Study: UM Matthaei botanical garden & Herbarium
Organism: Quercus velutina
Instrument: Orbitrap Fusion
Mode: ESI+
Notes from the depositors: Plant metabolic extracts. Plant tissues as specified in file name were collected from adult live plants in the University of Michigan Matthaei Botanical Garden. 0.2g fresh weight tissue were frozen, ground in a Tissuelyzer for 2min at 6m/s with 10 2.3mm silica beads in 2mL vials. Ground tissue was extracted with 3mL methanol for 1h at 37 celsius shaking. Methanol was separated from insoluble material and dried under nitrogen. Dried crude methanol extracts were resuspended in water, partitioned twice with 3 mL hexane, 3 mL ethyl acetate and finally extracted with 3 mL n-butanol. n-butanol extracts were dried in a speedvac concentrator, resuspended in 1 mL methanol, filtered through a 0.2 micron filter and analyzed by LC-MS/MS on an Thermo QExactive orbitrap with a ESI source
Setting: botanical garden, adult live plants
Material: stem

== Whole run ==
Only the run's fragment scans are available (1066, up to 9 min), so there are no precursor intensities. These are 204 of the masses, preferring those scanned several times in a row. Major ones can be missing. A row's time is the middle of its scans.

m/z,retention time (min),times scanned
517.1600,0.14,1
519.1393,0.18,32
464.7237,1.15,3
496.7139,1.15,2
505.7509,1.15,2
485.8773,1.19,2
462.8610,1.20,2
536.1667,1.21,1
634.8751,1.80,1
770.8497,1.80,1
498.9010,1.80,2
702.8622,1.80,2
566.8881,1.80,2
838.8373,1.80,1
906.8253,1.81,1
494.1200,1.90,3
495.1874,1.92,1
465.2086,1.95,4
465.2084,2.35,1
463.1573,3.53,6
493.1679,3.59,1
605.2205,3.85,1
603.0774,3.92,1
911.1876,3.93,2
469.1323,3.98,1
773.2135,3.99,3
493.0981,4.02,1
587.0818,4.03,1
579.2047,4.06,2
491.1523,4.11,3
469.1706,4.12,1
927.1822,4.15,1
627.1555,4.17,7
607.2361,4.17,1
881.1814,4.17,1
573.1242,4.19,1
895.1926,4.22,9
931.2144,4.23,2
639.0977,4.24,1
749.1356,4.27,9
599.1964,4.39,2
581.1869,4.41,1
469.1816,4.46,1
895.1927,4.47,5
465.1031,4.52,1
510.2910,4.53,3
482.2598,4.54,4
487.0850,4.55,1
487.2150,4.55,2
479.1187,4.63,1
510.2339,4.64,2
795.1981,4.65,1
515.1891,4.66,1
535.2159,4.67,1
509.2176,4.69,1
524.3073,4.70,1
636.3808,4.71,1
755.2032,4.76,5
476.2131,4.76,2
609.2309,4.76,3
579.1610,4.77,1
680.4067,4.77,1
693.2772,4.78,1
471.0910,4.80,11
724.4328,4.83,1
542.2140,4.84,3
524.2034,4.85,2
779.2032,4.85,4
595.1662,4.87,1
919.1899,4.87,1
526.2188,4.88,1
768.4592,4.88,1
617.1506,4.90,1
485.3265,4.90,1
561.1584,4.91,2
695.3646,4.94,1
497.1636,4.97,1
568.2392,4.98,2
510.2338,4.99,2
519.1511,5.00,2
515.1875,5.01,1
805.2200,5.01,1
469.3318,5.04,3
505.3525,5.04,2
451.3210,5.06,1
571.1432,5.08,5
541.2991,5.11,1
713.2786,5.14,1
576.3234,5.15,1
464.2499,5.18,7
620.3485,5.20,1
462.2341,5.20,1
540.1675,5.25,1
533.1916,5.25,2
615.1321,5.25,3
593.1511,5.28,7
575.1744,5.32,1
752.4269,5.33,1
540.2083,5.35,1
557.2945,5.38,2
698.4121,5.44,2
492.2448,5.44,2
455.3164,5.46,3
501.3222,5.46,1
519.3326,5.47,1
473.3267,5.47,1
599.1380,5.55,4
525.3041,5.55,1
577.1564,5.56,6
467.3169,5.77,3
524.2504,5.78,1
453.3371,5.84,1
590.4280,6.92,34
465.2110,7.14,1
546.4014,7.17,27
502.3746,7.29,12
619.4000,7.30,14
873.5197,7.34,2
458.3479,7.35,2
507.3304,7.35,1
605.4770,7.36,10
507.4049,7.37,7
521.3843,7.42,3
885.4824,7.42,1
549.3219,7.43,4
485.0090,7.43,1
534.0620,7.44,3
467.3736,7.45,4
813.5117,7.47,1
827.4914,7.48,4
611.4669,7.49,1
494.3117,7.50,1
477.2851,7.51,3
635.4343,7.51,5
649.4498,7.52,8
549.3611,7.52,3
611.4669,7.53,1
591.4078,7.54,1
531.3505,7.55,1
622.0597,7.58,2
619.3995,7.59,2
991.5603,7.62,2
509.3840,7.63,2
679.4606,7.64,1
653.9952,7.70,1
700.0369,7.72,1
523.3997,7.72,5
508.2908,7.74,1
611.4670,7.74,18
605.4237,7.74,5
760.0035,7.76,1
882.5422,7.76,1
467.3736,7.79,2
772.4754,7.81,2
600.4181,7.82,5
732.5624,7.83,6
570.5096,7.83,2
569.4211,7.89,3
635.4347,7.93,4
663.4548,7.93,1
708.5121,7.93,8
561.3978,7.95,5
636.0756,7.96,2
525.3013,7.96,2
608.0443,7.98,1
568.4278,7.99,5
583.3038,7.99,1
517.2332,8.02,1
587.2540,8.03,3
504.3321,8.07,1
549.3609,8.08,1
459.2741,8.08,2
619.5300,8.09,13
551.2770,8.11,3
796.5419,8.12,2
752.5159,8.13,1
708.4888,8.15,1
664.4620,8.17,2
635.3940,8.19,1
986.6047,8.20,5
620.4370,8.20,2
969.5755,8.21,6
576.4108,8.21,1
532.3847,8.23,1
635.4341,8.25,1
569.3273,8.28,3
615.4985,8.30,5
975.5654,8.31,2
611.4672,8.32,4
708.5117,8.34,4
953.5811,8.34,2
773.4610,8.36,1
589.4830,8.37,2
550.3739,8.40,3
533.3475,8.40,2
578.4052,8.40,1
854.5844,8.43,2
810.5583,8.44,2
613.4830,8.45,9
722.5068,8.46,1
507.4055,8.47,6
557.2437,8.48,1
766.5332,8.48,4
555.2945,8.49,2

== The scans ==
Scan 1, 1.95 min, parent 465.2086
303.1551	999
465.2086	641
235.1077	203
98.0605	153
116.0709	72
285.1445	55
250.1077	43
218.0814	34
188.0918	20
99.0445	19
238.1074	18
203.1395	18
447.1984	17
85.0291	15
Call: Tentatively COC1=C(NC(CCC(N)=O)COC2OC(CO)C(O)C(O)C2O)CC(O)(CO)CC1=O or a related isomer (C19H32N2O11, [M+H]+). (p = 0.51).
Peak assignments: 98.0605 C5H8NO+; 116.0709 C5H10NO2+; 235.1077 C12H15N2O3+; 250.1077 C13H16NO4+; 285.1445 C13H21N2O5+; 303.1551 C13H23N2O6+; 465.2086 C19H33N2O11+ (precursor)
Candidates for C19H32N2O11 [M+H]+, with the chance of each: COC1=C(NC(CCC(N)=O)COC2OC(CO)C(O)C(O)C2O)CC(O)(CO)CC1=O (0.26); COC1=C(NC(CCC(N)=O)COC2C(CO)OC(O)C(O)C2O)CC(O)(CO)CC1=O (0.13); something else (0.61)

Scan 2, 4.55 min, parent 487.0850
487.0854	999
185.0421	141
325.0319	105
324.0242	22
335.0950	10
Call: Tentatively Hyperoside, O=c1c(OC2OC(CO)C(O)C(O)C2O)c(-c2ccc(O)c(O)c2)oc2cc(O)cc(O)c12 or a related isomer (C21H20O12, [M+Na]+). (p = 0.65). Likely class: Flavonoids.
Peak assignments: 185.0421 C6H10NaO5+; 324.0242 C15H9NaO7+•; 325.0319 C15H10NaO7+; 487.0854 C21H20NaO12+ (precursor)

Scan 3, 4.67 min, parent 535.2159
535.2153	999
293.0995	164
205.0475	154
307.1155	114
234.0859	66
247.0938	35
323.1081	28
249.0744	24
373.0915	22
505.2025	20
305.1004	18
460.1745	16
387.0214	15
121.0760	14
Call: Likely COc1cc(C(O)C(CO)Oc2c(OC)cc(CCCO)cc2OC)cc(OC)c1OC(CO)CO (C25H36O11, [M+Na]+). (p = 0.71).
Peak assignments: 205.0475 C9H10NaO4+; 234.0859 C11H15NaO4+•; 247.0938 C12H16NaO4+; 249.0744 C11H14NaO5+; 293.0995 C13H18NaO6+; 305.1004 C14H18NaO6+; 307.1155 C14H20NaO6+; 373.0915 C17H18NaO8+; 505.2025 C24H34NaO10+; 535.2153 C25H36NaO11+ (precursor)
Candidates for C25H36O11 [M+Na]+, with the chance of each: COc1cc(C(O)C(CO)Oc2c(OC)cc(CCCO)cc2OC)cc(OC)c1OC(CO)CO (0.71); something else (0.29)

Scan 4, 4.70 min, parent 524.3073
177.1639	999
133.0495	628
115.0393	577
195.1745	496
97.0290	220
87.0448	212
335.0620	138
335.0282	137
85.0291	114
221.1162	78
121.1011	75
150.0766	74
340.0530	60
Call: Tentatively CC(O)C=CC1C(C)CC(OC2OC(COC3OCC(O)(CO)C3O)C(O)C(O)C2O)CC1(C)C or a related isomer (C24H42O11, [M+NH4]+). (p = 0.61).
Peak assignments: 85.0291 C4H5O2+; 87.0448 C4H7O2+; 97.0290 C5H5O2+; 115.0393 C5H7O3+; 121.1011 C9H13+; 133.0495 C5H9O4+; 150.0766 C5H12NO4+; 177.1639 C13H21+; 195.1745 C13H23O+

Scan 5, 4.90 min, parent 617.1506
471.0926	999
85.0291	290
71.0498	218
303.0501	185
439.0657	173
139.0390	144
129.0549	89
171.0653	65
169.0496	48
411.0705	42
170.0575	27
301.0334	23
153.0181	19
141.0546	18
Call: Tentatively kaempferol-3-O-rutinoside, CC1OC(OCC2OC(Oc3c(-c4ccc(O)cc4)oc4cc(O)cc(O)c4c3=O)C(O)C(O)C2O)C(O)C(O)C1O or a related isomer (C27H30O15, [M+Na]+). This scan alone may not settle the call. (p = 0.68).
Peak assignments: 71.0498 C4H7O+; 85.0291 C4H5O2+; 129.0549 C6H9O3+; 139.0390 C7H7O3+; 169.0496 C8H9O4+; 171.0653 C8H11O4+; 303.0501 C15H11O7+; 439.0657 C20H16NaO10+
Candidates for C27H30O15 [M+Na]+, with the chance of each: kaempferol-3-O-rutinoside, CC1OC(OCC2OC(Oc3c(-c4ccc(O)cc4)oc4cc(O)cc(O)c4c3=O)C(O)C(O)C2O)C(O)C(O)C1O (0.39); Datiscetin-3-O-rutinoside, CC1OC(OCC2OC(Oc3c(-c4ccccc4O)oc4cc(O)cc(O)c4c3=O)C(O)C(O)C2O)C(O)C(O)C1O (0.08); Kaempferol-7-O-neohesperidoside, CC1OC(OC2C(Oc3c(-c4ccc(O)cc4)oc4cc(O)cc(O)c4c3=O)OC(CO)C(O)C2O)C(O)C(O)C1O (0.06); Multiflorin B, CC1OC(Oc2c(-c3ccc(O)cc3)oc3cc(O)cc(O)c3c2=O)C(O)C(O)C1OC1OC(CO)C(O)C(O)C1O (0.04); something else (0.43)

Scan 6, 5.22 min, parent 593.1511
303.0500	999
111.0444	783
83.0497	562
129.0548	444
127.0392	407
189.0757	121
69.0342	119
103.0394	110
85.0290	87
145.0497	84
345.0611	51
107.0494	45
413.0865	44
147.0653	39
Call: Likely CC1OC(Oc2c(-c3ccc(O)c(O)c3)oc3cc(O)cc(O)c3c2=O)C(O)C(O)C1OC(=O)CC(C)(O)CC(=O)O or a close isomer (C27H28O15, [M+H]+). (p = 0.78).
Peak assignments: 69.0342 C4H5O+; 83.0497 C5H7O+; 85.0290 C4H5O2+; 103.0394 C4H7O3+; 107.0494 C7H7O+; 111.0444 C6H7O2+; 127.0392 C6H7O3+; 129.0548 C6H9O3+; 145.0497 C6H9O4+; 189.0757 C8H13O5+; 303.0500 C15H11O7+; 345.0611 C17H13O8+; 413.0865 C21H17O9+
Candidates for C27H28O15 [M+H]+, with the chance of each: CC1OC(Oc2c(-c3ccc(O)c(O)c3)oc3cc(O)cc(O)c3c2=O)C(O)C(O)C1OC(=O)CC(C)(O)CC(=O)O (0.18); something else (0.82)

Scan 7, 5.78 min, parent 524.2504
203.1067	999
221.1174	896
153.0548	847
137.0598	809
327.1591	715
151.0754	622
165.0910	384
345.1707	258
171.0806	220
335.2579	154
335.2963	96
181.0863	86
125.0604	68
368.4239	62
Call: Tentatively COc1cc(C2OC(c3ccc(OC4OC(CO)C(O)C(O)C4O)c(OC)c3)C(C)C2C)ccc1O or a related isomer (C26H34O10, [M+NH4]+). (p = 0.51).
Peak assignments: 125.0604 C7H9O2+; 137.0598 C8H9O2+; 151.0754 C9H11O2+; 153.0548 C8H9O3+; 165.0910 C10H13O2+; 171.0806 C12H11O+; 181.0863 C10H13O3+; 203.1067 C13H15O2+; 221.1174 C13H17O3+; 327.1591 C20H23O4+; 335.2579 C21H35O3+; 345.1707 C20H25O5+
Candidates for C26H34O10 [M+NH4]+, with the chance of each: COc1cc(C2OC(c3ccc(OC4OC(CO)C(O)C(O)C4O)c(OC)c3)C(C)C2C)ccc1O (0.34); something else (0.66)

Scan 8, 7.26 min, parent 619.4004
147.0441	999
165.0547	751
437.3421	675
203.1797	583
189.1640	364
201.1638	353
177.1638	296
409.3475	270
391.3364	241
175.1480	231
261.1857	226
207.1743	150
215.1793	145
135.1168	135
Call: Tentatively 3-O-cis-Coumaroylmaslinic acid, CC1(C)CCC2(C(=O)O)CCC3(C)C(=CCC4C5(C)CC(O)C(OC(=O)C=Cc6ccc(O)cc6)C(C)(C)C5CCC43C)C2C1 or a related isomer (C39H54O6, [M+H]+). (p = 0.52).
Peak assignments: 135.1168 C10H15+; 147.0441 C9H7O2+; 165.0547 C9H9O3+; 175.1480 C13H19+; 177.1638 C13H21+; 189.1640 C14H21+; 201.1638 C15H21+; 203.1797 C15H23+; 207.1743 C14H23O+; 215.1793 C16H23+; 261.1857 C17H25O2+; 391.3364 C29H43+; 409.3475 C29H45O+; 437.3421 C30H45O2+
Candidates for C39H54O6 [M+H]+, with the chance of each: 3-O-cis-Coumaroylmaslinic acid, CC1(C)CCC2(C(=O)O)CCC3(C)C(=CCC4C5(C)CC(O)C(OC(=O)C=Cc6ccc(O)cc6)C(C)(C)C5CCC43C)C2C1 (0.17); CC1CCC2(C(=O)O)CCC3(C)C(=CCC4C5(C)CC(O)C(OC(=O)C=Cc6ccc(O)cc6)C(C)(C)C5CCC43C)C2C1C (0.09); something else (0.74)

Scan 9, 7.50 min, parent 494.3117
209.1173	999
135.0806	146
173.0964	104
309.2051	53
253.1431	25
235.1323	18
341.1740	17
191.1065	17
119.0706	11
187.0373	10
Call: Likely CCCCOCCOCC(O)COc1ccc(C(C)(C)c2ccc(OCC(O)CO)cc2)cc1 (C27H40O7, [M+NH4]+). (p = 0.78).
Peak assignments: 135.0806 C9H11O+; 173.0964 C12H13O+; 209.1173 C12H17O3+ (*C(C)(C)c1ccc(OCC(O)CO)cc1); 309.2051 C18H29O4+
Candidates for C27H40O7 [M+NH4]+, with the chance of each: CCCCOCCOCC(O)COc1ccc(C(C)(C)c2ccc(OCC(O)CO)cc2)cc1 (0.78); something else (0.22)

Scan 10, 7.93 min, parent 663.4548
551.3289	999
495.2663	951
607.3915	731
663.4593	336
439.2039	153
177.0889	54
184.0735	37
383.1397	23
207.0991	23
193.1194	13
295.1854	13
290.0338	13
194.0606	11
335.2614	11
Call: [M+H]+ of Tris(2,4-di-tert-butylphenyl)phosphate (C42H63O4P); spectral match. CC(C)(C)c1ccc(OP(=O)(Oc2ccc(C(C)(C)C)cc2C(C)(C)C)Oc2ccc(C(C)(C)C)cc2C(C)(C)C)c(C(C)(C)C)c1.
Peak assignments: 383.1397 C22H24O4P+; 439.2039 C26H32O4P+; 495.2663 C30H40O4P+; 551.3289 C34H48O4P+; 607.3915 C38H56O4P+; 663.4593 C42H64O4P+ (precursor)

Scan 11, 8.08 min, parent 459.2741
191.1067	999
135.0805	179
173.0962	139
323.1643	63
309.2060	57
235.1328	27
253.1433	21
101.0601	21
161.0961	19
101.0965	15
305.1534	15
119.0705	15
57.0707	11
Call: Likely CCCCOCCOCC(O)COc1ccc(C(C)(C)c2ccc(OCC3CO3)cc2)cc1 (C27H38O6, [M+H]+). (p = 0.71).
Peak assignments: 135.0805 C9H11O+; 173.0962 C12H13O+; 191.1067 C12H15O2+ (*C(C)(C)c1ccc(OCC2CO2)cc1); 309.2060 C18H29O4+ (*C(C)(C)c1ccc(OCC(O)COCCOCCCC)cc1)
Candidates for C27H38O6 [M+H]+, with the chance of each: CCCCOCCOCC(O)COc1ccc(C(C)(C)c2ccc(OCC3CO3)cc2)cc1 (0.71); something else (0.29)

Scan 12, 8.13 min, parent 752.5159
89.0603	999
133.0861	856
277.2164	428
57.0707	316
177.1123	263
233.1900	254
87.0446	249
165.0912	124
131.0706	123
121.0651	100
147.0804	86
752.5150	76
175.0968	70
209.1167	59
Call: Likely CC(C)(C)CC(C)(C)c1ccc(OCCOCCOCCOCCOCCOCCOCCOCCOCCOCCOCCOCCO)cc1 (C38H70O13, [M+NH4]+). (p = 0.74).
Peak assignments: 57.0707 C4H9+ (*C(C)(C)C); 87.0446 C4H7O2+; 89.0603 C4H9O2+ (*CCOCCO); 121.0651 C8H9O+; 131.0706 C6H11O3+; 133.0861 C6H13O3+ (*CCOCCOCCO); 147.0804 C10H11O+; 165.0912 C10H13O2+; 175.0968 C8H15O4+; 177.1123 C8H17O4+ (*CCOCCOCCOCCO); 209.1167 C12H17O3+; 233.1900 C16H25O+ (*CCOc1ccc(C(C)(C)CC(C)(C)C)cc1); 277.2164 C18H29O2+ (*CCOCCOc1ccc(C(C)(C)CC(C)(C)C)cc1); 752.5150 C38H74NO13+ (precursor)
Candidates for C38H70O13 [M+NH4]+, with the chance of each: CC(C)(C)CC(C)(C)c1ccc(OCCOCCOCCOCCOCCOCCOCCOCCOCCOCCOCCOCCO)cc1 (0.74); CCCCCCCCc1ccc(OCCOCCOCCOCCOCCOCCOCCOCCOCCOCCOCCOCCO)cc1 (0.04); something else (0.22)

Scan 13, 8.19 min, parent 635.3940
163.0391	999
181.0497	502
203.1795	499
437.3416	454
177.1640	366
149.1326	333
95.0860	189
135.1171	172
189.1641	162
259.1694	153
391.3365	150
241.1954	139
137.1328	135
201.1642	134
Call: Tentatively CC1(C)CCC2(C(=O)O)CCC3(C)C(=CCC4C5(C)CC(O)C(OC(=O)C=Cc6ccc(O)c(O)c6)C(C)(C)C5CCC43C)C2C1 or a related isomer (C39H54O7, [M+H]+). (p = 0.50). Likely class: Prenol lipids.
Peak assignments: 95.0860 C7H11+; 135.1171 C10H15+; 137.1328 C10H17+; 149.1326 C11H17+; 163.0391 C9H7O3+; 177.1640 C13H21+; 181.0497 C9H9O4+; 189.1641 C14H21+; 201.1642 C15H21+; 203.1795 C15H23+; 241.1954 C18H25+; 259.1694 C17H23O2+; 391.3365 C29H43+; 437.3416 C30H45O2+

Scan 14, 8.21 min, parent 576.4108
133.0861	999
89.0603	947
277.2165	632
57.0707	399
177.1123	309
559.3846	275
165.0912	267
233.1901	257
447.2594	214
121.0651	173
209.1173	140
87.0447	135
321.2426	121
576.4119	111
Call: Tentatively Anapoe-X-114, CC(C)(C)CC(C)(C)c1ccc(OCCOCCOCCOCCOCCOCCOCCOCCO)cc1 (C30H54O9, [M+NH4]+). (p = 0.54).
Peak assignments: 57.0707 C4H9+; 87.0447 C4H7O2+; 89.0603 C4H9O2+; 121.0651 C8H9O+; 133.0861 C6H13O3+; 165.0912 C10H13O2+; 177.1123 C8H17O4+; 209.1173 C12H17O3+; 233.1901 C16H25O+; 277.2165 C18H29O2+; 447.2594 C22H39O9+; 559.3846 C30H55O9+; 576.4119 C30H58NO9+ (precursor)
Candidates for C30H54O9 [M+NH4]+, with the chance of each: Anapoe-X-114, CC(C)(C)CC(C)(C)c1ccc(OCCOCCOCCOCCOCCOCCOCCOCCO)cc1 (0.54); CCCCCCCCc1ccc(OCCOCCOCCOCCOCCOCCOCCOCCO)cc1 (0.11); something else (0.35)

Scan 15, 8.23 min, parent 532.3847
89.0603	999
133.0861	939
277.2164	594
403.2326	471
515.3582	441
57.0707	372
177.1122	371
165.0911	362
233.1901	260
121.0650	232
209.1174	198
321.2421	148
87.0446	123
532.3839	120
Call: Likely CC(C)(C)CC(C)(C)c1ccc(OCCOCCOCCOCCOCCOCCOCCO)cc1 (C28H50O8, [M+NH4]+). (p = 0.79).
Peak assignments: 57.0707 C4H9+ (*C(C)(C)C); 87.0446 C4H7O2+; 121.0650 C8H9O+; 165.0911 C10H13O2+; 209.1174 C12H17O3+; 233.1901 C16H25O+ (*CCOc1ccc(C(C)(C)CC(C)(C)C)cc1); 277.2164 C18H29O2+ (*CCOCCOc1ccc(C(C)(C)CC(C)(C)C)cc1); 403.2326 C20H35O8+ (*c1ccc(OCCOCCOCCOCCOCCOCCOCCO)cc1); 515.3582 C28H51O8+; 532.3839 C28H54NO8+ (precursor)
Candidates for C28H50O8 [M+NH4]+, with the chance of each: CC(C)(C)CC(C)(C)c1ccc(OCCOCCOCCOCCOCCOCCOCCO)cc1 (0.79); something else (0.21)

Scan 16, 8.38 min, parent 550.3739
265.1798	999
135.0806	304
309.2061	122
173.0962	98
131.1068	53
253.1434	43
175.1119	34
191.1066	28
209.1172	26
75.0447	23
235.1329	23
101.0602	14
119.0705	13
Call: Tentatively CCCCOCCOCC(O)COc1ccc(C(C)(C)c2ccc(OCC(O)COCCCC)cc2)cc1 (C31H48O7, [M+NH4]+). (p = 0.65).
Peak assignments: 131.1068 C7H15O2+; 135.0806 C9H11O+; 173.0962 C12H13O+; 253.1434 C14H21O4+; 265.1798 C16H25O3+; 309.2061 C18H29O4+
Candidates for C31H48O7 [M+NH4]+, with the chance of each: CCCCOCCOCC(O)COc1ccc(C(C)(C)c2ccc(OCC(O)COCCCC)cc2)cc1 (0.65); CC(C)COCCOCC(O)COc1ccc(C(C)(C)c2ccc(OCC(O)COCC(C)C)cc2)cc1 (in silico) (0.03); something else (0.32)

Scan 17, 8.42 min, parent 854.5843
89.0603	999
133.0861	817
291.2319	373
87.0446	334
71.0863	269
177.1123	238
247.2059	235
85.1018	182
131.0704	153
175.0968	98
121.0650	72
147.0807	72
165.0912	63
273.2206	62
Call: Tentatively CCCCCCCCCc1ccc(OCCOCCOCCOCCOCCOCCOCCOCCOCCOCCOCCOCCOCCOCCO)cc1 or a related isomer (C43H80O15, [M+NH4]+). (p = 0.52).
Peak assignments: 71.0863 C5H11+; 85.1018 C6H13+; 87.0446 C4H7O2+; 89.0603 C4H9O2+; 121.0650 C8H9O+; 131.0704 C6H11O3+; 133.0861 C6H13O3+; 147.0807 C10H11O+; 165.0912 C10H13O2+; 175.0968 C8H15O4+; 177.1123 C8H17O4+; 247.2059 C17H27O+; 273.2206 C19H29O+; 291.2319 C19H31O2+
Candidates for C43H80O15 [M+NH4]+, with the chance of each: CCCCCCCCCc1ccc(OCCOCCOCCOCCOCCOCCOCCOCCOCCOCCOCCOCCOCCOCCO)cc1 (0.33); CCC(C)CCC(CC)c1ccc(OCCOCCOCCOCCOCCOCCOCCOCCOCCOCCOCCOCCOCCOCCO)cc1 (0.06); CCCCCCC(C)(C)c1ccc(OCCOCCOCCOCCOCCOCCOCCOCCOCCOCCOCCOCCOCCOCCO)cc1 (0.04); something else (0.57)

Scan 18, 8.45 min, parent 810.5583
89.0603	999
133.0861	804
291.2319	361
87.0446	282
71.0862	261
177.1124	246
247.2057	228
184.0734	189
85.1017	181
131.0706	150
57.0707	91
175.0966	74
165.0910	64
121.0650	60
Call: Tentatively CCCCCCCCCc1ccc(OCCOCCOCCOCCOCCOCCOCCOCCOCCOCCOCCOCCOCCO)cc1 or a related isomer (C41H76O14, [M+NH4]+). (p = 0.52).
Peak assignments: 57.0707 C4H9+; 71.0862 C5H11+; 85.1017 C6H13+; 87.0446 C4H7O2+; 89.0603 C4H9O2+; 121.0650 C8H9O+; 131.0706 C6H11O3+; 133.0861 C6H13O3+; 165.0910 C10H13O2+; 175.0966 C8H15O4+; 177.1124 C8H17O4+; 247.2057 C17H27O+; 291.2319 C19H31O2+
Candidates for C41H76O14 [M+NH4]+, with the chance of each: CCCCCCCCCc1ccc(OCCOCCOCCOCCOCCOCCOCCOCCOCCOCCOCCOCCOCCO)cc1 (0.23); CCCCCCC(C)(C)c1ccc(OCCOCCOCCOCCOCCOCCOCCOCCOCCOCCOCCOCCOCCO)cc1 (0.05); CCC(C)CCC(CC)c1ccc(OCCOCCOCCOCCOCCOCCOCCOCCOCCOCCOCCOCCOCCO)cc1 (0.05); CCCCCC(C)(CC)c1ccc(OCCOCCOCCOCCOCCOCCOCCOCCOCCOCCOCCOCCOCCO)cc1 (0.03); something else (0.64)

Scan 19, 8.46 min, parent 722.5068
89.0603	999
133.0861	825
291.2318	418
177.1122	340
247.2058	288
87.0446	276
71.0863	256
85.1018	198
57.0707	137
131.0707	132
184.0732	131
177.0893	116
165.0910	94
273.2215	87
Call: Tentatively CCCCCCCCCc1ccc(OCCOCCOCCOCCOCCOCCOCCOCCOCCOCCOCCO)cc1 or a related isomer (C37H68O12, [M+NH4]+). (p = 0.52).
Peak assignments: 57.0707 C4H9+; 71.0863 C5H11+; 85.1018 C6H13+; 87.0446 C4H7O2+; 89.0603 C4H9O2+; 131.0707 C6H11O3+; 133.0861 C6H13O3+; 165.0910 C10H13O2+; 177.1122 C8H17O4+; 247.2058 C17H27O+; 273.2215 C19H29O+; 291.2318 C19H31O2+
Candidates for C37H68O12 [M+NH4]+, with the chance of each: CCCCCCCCCc1ccc(OCCOCCOCCOCCOCCOCCOCCOCCOCCOCCOCCO)cc1 (0.37); CCCCCCC(C)(C)c1ccc(OCCOCCOCCOCCOCCOCCOCCOCCOCCOCCOCCO)cc1 (0.11); CCC(C)CCC(CC)c1ccc(OCCOCCOCCOCCOCCOCCOCCOCCOCCOCCOCCO)cc1 (0.06); something else (0.46)

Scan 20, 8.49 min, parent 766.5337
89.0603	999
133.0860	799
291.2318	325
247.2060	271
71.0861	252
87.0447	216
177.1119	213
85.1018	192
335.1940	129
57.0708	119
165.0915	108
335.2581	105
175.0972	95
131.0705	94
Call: Tentatively CCCCCCCCCc1ccc(OCCOCCOCCOCCOCCOCCOCCOCCOCCOCCOCCOCCO)cc1 or a related isomer (C39H72O13, [M+NH4]+). (p = 0.53). Likely class: Phenol ethers.
Peak assignments: 57.0708 C4H9+; 71.0861 C5H11+; 85.1018 C6H13+; 87.0447 C4H7O2+; 89.0603 C4H9O2+; 131.0705 C6H11O3+; 133.0860 C6H13O3+; 165.0915 C10H13O2+; 175.0972 C8H15O4+; 177.1119 C8H17O4+; 247.2060 C17H27O+; 291.2318 C19H31O2+; 335.2581 C21H35O3+
Candidates for C39H72O13 [M+NH4]+, with the chance of each: CCCCCCCCCc1ccc(OCCOCCOCCOCCOCCOCCOCCOCCOCCOCCOCCOCCO)cc1 (0.34); CCCCCCC(C)(C)c1ccc(OCCOCCOCCOCCOCCOCCOCCOCCOCCOCCOCCOCCO)cc1 (0.10); CCC(C)CCC(CC)c1ccc(OCCOCCOCCOCCOCCOCCOCCOCCOCCOCCOCCOCCO)cc1 (0.06); CCCCC(CCCC)c1ccc(OCCOCCOCCOCCOCCOCCOCCOCCOCCOCCOCCOCCO)cc1 (0.03); something else (0.47)

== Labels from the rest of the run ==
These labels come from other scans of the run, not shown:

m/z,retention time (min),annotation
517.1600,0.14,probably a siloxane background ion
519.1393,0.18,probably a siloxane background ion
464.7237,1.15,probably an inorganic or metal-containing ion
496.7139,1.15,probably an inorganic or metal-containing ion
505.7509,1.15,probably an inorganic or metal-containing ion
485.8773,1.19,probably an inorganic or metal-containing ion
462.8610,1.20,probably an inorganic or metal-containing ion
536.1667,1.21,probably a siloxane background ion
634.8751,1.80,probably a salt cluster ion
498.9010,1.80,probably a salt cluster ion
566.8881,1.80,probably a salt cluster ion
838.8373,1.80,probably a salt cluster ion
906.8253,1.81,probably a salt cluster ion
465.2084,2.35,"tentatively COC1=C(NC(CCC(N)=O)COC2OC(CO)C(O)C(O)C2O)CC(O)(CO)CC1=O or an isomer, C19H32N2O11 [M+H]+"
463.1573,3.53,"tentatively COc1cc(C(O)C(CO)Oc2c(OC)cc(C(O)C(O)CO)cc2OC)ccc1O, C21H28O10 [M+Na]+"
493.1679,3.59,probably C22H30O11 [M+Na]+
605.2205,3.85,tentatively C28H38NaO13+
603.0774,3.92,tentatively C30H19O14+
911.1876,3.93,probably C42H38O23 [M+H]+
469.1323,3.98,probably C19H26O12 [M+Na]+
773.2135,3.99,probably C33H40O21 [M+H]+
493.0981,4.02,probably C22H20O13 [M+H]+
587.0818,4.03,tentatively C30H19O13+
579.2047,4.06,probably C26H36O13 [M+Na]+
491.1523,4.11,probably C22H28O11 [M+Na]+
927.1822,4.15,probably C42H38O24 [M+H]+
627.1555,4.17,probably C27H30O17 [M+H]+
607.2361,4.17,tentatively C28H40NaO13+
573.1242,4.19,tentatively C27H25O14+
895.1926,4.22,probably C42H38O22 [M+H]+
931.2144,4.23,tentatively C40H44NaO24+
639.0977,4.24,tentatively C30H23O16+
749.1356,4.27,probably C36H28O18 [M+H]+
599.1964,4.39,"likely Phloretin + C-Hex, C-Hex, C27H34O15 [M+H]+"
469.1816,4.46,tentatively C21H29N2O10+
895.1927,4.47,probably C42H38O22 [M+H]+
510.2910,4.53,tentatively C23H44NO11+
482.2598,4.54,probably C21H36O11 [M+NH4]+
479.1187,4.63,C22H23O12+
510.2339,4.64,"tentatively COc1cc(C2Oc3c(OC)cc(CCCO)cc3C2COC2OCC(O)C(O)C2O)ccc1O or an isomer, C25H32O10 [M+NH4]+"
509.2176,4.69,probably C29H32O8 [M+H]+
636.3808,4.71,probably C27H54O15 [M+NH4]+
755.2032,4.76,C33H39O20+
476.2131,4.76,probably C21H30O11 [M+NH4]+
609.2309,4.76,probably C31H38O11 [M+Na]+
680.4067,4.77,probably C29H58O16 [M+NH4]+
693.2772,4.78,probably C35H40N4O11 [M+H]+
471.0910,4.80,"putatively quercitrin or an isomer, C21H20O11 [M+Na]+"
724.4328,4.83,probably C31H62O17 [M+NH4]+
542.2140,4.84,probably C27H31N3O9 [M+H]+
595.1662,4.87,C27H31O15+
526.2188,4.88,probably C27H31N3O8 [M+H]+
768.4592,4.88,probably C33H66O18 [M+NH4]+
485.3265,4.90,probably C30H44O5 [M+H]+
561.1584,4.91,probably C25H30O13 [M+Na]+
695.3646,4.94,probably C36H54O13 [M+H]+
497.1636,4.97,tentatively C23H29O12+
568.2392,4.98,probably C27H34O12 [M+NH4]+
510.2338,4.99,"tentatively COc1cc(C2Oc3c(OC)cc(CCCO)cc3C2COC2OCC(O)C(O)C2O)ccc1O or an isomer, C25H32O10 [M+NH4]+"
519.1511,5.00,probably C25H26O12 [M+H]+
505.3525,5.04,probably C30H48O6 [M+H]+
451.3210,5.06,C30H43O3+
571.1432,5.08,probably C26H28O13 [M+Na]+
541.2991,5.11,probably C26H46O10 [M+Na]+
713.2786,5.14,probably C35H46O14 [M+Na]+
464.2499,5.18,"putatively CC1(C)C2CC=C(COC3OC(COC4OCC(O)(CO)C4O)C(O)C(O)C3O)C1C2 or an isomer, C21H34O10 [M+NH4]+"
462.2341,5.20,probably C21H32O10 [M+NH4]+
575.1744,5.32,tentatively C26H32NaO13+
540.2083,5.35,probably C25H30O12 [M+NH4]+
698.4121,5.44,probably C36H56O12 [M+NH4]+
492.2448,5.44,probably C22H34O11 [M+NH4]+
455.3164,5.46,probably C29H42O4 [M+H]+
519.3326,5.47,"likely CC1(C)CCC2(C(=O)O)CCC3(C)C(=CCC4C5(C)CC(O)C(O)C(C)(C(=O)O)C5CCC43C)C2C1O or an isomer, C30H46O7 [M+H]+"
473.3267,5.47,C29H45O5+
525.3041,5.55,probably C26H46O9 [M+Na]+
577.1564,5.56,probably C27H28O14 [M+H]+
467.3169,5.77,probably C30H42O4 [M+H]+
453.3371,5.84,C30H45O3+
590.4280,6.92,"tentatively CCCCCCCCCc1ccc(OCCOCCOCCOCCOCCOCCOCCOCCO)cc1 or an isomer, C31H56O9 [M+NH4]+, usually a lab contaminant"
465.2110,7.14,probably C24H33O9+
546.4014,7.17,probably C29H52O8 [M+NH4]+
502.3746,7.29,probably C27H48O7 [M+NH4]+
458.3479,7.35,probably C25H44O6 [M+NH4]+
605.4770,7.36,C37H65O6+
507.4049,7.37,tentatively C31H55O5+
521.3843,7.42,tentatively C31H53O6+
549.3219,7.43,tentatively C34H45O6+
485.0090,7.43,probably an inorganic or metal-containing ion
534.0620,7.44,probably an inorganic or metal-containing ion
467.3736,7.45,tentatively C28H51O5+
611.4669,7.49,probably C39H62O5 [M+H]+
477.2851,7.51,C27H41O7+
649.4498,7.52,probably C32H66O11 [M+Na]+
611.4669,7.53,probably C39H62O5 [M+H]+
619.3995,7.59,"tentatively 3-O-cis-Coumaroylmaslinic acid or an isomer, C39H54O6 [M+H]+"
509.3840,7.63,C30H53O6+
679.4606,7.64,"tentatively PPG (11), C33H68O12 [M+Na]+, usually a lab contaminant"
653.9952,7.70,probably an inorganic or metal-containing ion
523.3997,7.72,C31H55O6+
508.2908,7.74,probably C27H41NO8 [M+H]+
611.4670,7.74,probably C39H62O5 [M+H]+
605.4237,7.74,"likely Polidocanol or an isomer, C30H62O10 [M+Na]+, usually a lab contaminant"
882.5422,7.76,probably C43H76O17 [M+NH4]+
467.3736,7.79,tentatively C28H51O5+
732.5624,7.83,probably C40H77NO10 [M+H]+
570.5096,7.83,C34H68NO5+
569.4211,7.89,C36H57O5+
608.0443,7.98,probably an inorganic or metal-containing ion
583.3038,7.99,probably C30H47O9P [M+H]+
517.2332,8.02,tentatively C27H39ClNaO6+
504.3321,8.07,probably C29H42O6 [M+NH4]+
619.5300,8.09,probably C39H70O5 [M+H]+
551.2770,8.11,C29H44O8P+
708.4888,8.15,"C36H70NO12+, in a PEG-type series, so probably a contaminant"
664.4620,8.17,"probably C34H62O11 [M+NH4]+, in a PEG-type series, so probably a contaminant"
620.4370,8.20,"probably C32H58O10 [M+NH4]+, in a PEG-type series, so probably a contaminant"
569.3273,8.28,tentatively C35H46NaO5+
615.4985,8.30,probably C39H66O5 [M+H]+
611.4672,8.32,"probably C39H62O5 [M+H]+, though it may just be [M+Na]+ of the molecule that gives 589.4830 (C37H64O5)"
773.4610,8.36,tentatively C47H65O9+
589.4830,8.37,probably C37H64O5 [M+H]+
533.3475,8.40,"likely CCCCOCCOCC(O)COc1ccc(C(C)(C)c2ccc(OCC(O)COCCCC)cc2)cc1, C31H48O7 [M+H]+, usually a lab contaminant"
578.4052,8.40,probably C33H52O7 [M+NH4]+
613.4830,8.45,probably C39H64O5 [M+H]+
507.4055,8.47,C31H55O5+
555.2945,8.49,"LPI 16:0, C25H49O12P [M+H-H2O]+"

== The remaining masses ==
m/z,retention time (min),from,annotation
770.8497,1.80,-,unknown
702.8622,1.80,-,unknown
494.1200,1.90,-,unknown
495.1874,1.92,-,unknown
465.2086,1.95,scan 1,"tentatively COC1=C(NC(CCC(N)=O)COC2OC(CO)C(O)C(O)C2O)CC(O)(CO)CC1=O or an isomer, C19H32N2O11 [M+H]+"
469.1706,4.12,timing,probably [M+H]+ of the molecule that gives 491.1523 (C22H28O11)
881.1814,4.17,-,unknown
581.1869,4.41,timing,"probably [M+H-H2O]+ of the molecule that gives 599.1964 (likely Phloretin + C-Hex, C-Hex)"
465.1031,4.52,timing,probably [M+H]+ of the molecule that gives 487.0850 (tentatively Hyperoside or an isomer)
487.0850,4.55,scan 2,"tentatively Hyperoside or an isomer, C21H20O12 [M+Na]+"
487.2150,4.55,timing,probably [M+Na]+ of the molecule that gives 482.2598 (C21H36O11)
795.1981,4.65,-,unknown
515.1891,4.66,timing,probably [M+Na]+ of the molecule that gives 510.2339 (C25H32O10)
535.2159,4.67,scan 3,"likely COc1cc(C(O)C(CO)Oc2c(OC)cc(CCCO)cc2OC)cc(OC)c1OC(CO)CO, C25H36O11 [M+Na]+"
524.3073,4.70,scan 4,"tentatively CC(O)C=CC1C(C)CC(OC2OC(COC3OCC(O)(CO)C3O)C(O)C(O)C2O)CC1(C)C or an isomer, C24H42O11 [M+NH4]+"
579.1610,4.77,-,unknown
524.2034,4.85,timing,probably [M+H-H2O]+ of the molecule that gives 542.2140 (C27H31N3O9)
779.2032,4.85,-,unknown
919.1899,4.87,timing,probably [2M+Na]+ of the molecule that gives 471.0910 (putatively quercitrin or an isomer)
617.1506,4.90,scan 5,"tentatively kaempferol-3-O-rutinoside or an isomer, C27H30O15 [M+Na]+"
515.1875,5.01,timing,probably [M+Na]+ of the molecule that gives 510.2338 (C25H32O10)
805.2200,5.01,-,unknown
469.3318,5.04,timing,probably [M+H-2H2O]+ of the molecule that gives 505.3525 (C30H48O6)
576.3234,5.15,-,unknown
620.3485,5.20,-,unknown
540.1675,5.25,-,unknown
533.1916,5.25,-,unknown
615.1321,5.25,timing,probably [M+Na]+ of the molecule that gives 593.1511 (C27H28O15)
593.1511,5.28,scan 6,"likely CC1OC(Oc2c(-c3ccc(O)c(O)c3)oc3cc(O)cc(O)c3c2=O)C(O)C(O)C1OC(=O)CC(C)(O)CC(=O)O or an isomer, C27H28O15 [M+H]+"
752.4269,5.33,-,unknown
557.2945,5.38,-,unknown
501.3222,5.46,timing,probably [M+H-H2O]+ of the molecule that gives 519.3326 (C30H46O7)
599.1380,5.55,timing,probably [M+Na]+ of the molecule that gives 577.1564 (C27H28O14)
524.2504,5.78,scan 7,"tentatively COc1cc(C2OC(c3ccc(OC4OC(CO)C(O)C(O)C4O)c(OC)c3)C(C)C2C)ccc1O or an isomer, C26H34O10 [M+NH4]+"
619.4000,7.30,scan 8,"tentatively 3-O-cis-Coumaroylmaslinic acid or an isomer, C39H54O6 [M+H]+"
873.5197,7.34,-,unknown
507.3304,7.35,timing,probably [M+Na]+ of the molecule that gives 502.3746 (C27H48O7)
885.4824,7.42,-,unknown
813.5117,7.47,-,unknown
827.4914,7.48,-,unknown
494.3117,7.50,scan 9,"likely CCCCOCCOCC(O)COc1ccc(C(C)(C)c2ccc(OCC(O)CO)cc2)cc1, C27H40O7 [M+NH4]+, usually a lab contaminant"
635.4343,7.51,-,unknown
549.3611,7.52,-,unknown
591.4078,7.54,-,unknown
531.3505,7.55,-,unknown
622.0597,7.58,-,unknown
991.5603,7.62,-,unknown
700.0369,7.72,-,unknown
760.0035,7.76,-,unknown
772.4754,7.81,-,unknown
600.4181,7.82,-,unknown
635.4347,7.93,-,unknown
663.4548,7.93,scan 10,"putatively Tris(2,4-di-tert-butylphenyl)phosphate, C42H63O4P [M+H]+, usually a lab contaminant"
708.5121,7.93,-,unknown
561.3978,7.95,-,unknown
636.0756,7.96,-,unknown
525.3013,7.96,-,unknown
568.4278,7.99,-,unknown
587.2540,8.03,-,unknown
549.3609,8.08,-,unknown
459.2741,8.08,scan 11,"likely CCCCOCCOCC(O)COc1ccc(C(C)(C)c2ccc(OCC3CO3)cc2)cc1, C27H38O6 [M+H]+, usually a lab contaminant"
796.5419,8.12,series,"probably an ethoxylated polymer, one of a series 44.026 Da apart in neutral mass"
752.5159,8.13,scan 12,"likely CC(C)(C)CC(C)(C)c1ccc(OCCOCCOCCOCCOCCOCCOCCOCCOCCOCCOCCOCCO)cc1, C38H70O13 [M+NH4]+, usually a lab contaminant"
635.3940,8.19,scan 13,"tentatively CC1(C)CCC2(C(=O)O)CCC3(C)C(=CCC4C5(C)CC(O)C(OC(=O)C=Cc6ccc(O)c(O)c6)C(C)(C)C5CCC43C)C2C1 or an isomer, C39H54O7 [M+H]+"
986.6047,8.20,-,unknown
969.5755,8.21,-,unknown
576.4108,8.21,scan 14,"tentatively Anapoe-X-114, C30H54O9 [M+NH4]+, usually a lab contaminant"
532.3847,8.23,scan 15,"likely CC(C)(C)CC(C)(C)c1ccc(OCCOCCOCCOCCOCCOCCOCCO)cc1, C28H50O8 [M+NH4]+, usually a lab contaminant"
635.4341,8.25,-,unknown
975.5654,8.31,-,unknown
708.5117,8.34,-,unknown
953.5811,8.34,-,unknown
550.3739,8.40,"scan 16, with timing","probably [M+NH4]+ of the molecule that gives 533.3475 (C31H48O7), usually a lab contaminant"
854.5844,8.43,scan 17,"tentatively CCCCCCCCCc1ccc(OCCOCCOCCOCCOCCOCCOCCOCCOCCOCCOCCOCCOCCOCCO)cc1 or an isomer, C43H80O15 [M+NH4]+, usually a lab contaminant"
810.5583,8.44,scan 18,"tentatively CCCCCCCCCc1ccc(OCCOCCOCCOCCOCCOCCOCCOCCOCCOCCOCCOCCOCCO)cc1 or an isomer, C41H76O14 [M+NH4]+, usually a lab contaminant"
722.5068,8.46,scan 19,"tentatively CCCCCCCCCc1ccc(OCCOCCOCCOCCOCCOCCOCCOCCOCCOCCOCCO)cc1 or an isomer, C37H68O12 [M+NH4]+, usually a lab contaminant"
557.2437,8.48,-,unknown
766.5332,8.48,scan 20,"tentatively CCCCCCCCCc1ccc(OCCOCCOCCOCCOCCOCCOCCOCCOCCOCCOCCOCCO)cc1 or an isomer, C39H72O13 [M+NH4]+, usually a lab contaminant"

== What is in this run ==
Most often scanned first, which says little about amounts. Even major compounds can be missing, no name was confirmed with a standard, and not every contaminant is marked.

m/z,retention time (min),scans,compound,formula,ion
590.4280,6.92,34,"tentatively CCCCCCCCCc1ccc(OCCOCCOCCOCCOCCOCCOCCOCCO)cc1 or an isomer, usually a lab contaminant",C31H56O9,[M+NH4]+
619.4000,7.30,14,tentatively 3-O-cis-Coumaroylmaslinic acid or an isomer,C39H54O6,[M+H]+
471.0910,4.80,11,putatively quercitrin or an isomer,C21H20O11,[M+Na]+
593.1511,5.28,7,likely CC1OC(Oc2c(-c3ccc(O)c(O)c3)oc3cc(O)cc(O)c3c2=O)C(O)C(O)C1OC(=O)CC(C)(O)CC(=O)O or an isomer,C27H28O15,[M+H]+
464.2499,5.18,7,putatively CC1(C)C2CC=C(COC3OC(COC4OCC(O)(CO)C4O)C(O)C(O)C3O)C1C2 or an isomer,C21H34O10,[M+NH4]+
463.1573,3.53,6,tentatively COc1cc(C(O)C(CO)Oc2c(OC)cc(C(O)C(O)CO)cc2OC)ccc1O,C21H28O10,[M+Na]+
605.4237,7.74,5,"likely Polidocanol or an isomer, usually a lab contaminant",C30H62O10,[M+Na]+
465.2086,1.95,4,tentatively COC1=C(NC(CCC(N)=O)COC2OC(CO)C(O)C(O)C2O)CC(O)(CO)CC1=O or an isomer,C19H32N2O11,[M+H]+
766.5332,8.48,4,"tentatively CCCCCCCCCc1ccc(OCCOCCOCCOCCOCCOCCOCCOCCOCCOCCOCCOCCO)cc1 or an isomer, usually a lab contaminant",C39H72O13,[M+NH4]+
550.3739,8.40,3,"likely CCCCOCCOCC(O)COc1ccc(C(C)(C)c2ccc(OCC(O)COCCCC)cc2)cc1, usually a lab contaminant",C31H48O7,probably [M+NH4]+
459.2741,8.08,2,"likely CCCCOCCOCC(O)COc1ccc(C(C)(C)c2ccc(OCC3CO3)cc2)cc1, usually a lab contaminant",C27H38O6,[M+H]+
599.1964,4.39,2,"likely Phloretin + C-Hex, C-Hex",C27H34O15,[M+H]+
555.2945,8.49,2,LPI 16:0,C25H49O12P,[M+H-H2O]+
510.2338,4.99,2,tentatively COc1cc(C2Oc3c(OC)cc(CCCO)cc3C2COC2OCC(O)C(O)C2O)ccc1O or an isomer,C25H32O10,[M+NH4]+
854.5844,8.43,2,"tentatively CCCCCCCCCc1ccc(OCCOCCOCCOCCOCCOCCOCCOCCOCCOCCOCCOCCOCCOCCO)cc1 or an isomer, usually a lab contaminant",C43H80O15,[M+NH4]+
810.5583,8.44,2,"tentatively CCCCCCCCCc1ccc(OCCOCCOCCOCCOCCOCCOCCOCCOCCOCCOCCOCCOCCO)cc1 or an isomer, usually a lab contaminant",C41H76O14,[M+NH4]+
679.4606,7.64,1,"tentatively PPG (11), usually a lab contaminant",C33H68O12,[M+Na]+
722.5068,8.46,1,"tentatively CCCCCCCCCc1ccc(OCCOCCOCCOCCOCCOCCOCCOCCOCCOCCOCCO)cc1 or an isomer, usually a lab contaminant",C37H68O12,[M+NH4]+
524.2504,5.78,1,tentatively COc1cc(C2OC(c3ccc(OC4OC(CO)C(O)C(O)C4O)c(OC)c3)C(C)C2C)ccc1O or an isomer,C26H34O10,[M+NH4]+
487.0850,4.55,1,tentatively Hyperoside or an isomer,C21H20O12,[M+Na]+
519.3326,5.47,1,likely CC1(C)CCC2(C(=O)O)CCC3(C)C(=CCC4C5(C)CC(O)C(O)C(C)(C(=O)O)C5CCC43C)C2C1O or an isomer,C30H46O7,[M+H]+
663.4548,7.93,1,"putatively Tris(2,4-di-tert-butylphenyl)phosphate, usually a lab contaminant",C42H63O4P,[M+H]+
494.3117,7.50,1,"likely CCCCOCCOCC(O)COc1ccc(C(C)(C)c2ccc(OCC(O)CO)cc2)cc1, usually a lab contaminant",C27H40O7,[M+NH4]+
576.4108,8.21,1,"tentatively Anapoe-X-114, usually a lab contaminant",C30H54O9,[M+NH4]+
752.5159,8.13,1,"likely CC(C)(C)CC(C)(C)c1ccc(OCCOCCOCCOCCOCCOCCOCCOCCOCCOCCOCCOCCO)cc1, usually a lab contaminant",C38H70O13,[M+NH4]+
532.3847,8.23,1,"likely CC(C)(C)CC(C)(C)c1ccc(OCCOCCOCCOCCOCCOCCOCCO)cc1, usually a lab contaminant",C28H50O8,[M+NH4]+
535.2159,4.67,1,likely COc1cc(C(O)C(CO)Oc2c(OC)cc(CCCO)cc2OC)cc(OC)c1OC(CO)CO,C25H36O11,[M+Na]+
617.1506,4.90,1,tentatively kaempferol-3-O-rutinoside or an isomer,C27H30O15,[M+Na]+
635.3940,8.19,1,tentatively CC1(C)CCC2(C(=O)O)CCC3(C)C(=CCC4C5(C)CC(O)C(OC(=O)C=Cc6ccc(O)c(O)c6)C(C)(C)C5CCC43C)C2C1 or an isomer,C39H54O7,[M+H]+
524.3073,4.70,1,tentatively CC(O)C=CC1C(C)CC(OC2OC(COC3OCC(O)(CO)C3O)C(O)C(O)C2O)CC1(C)C or an isomer,C24H42O11,[M+NH4]+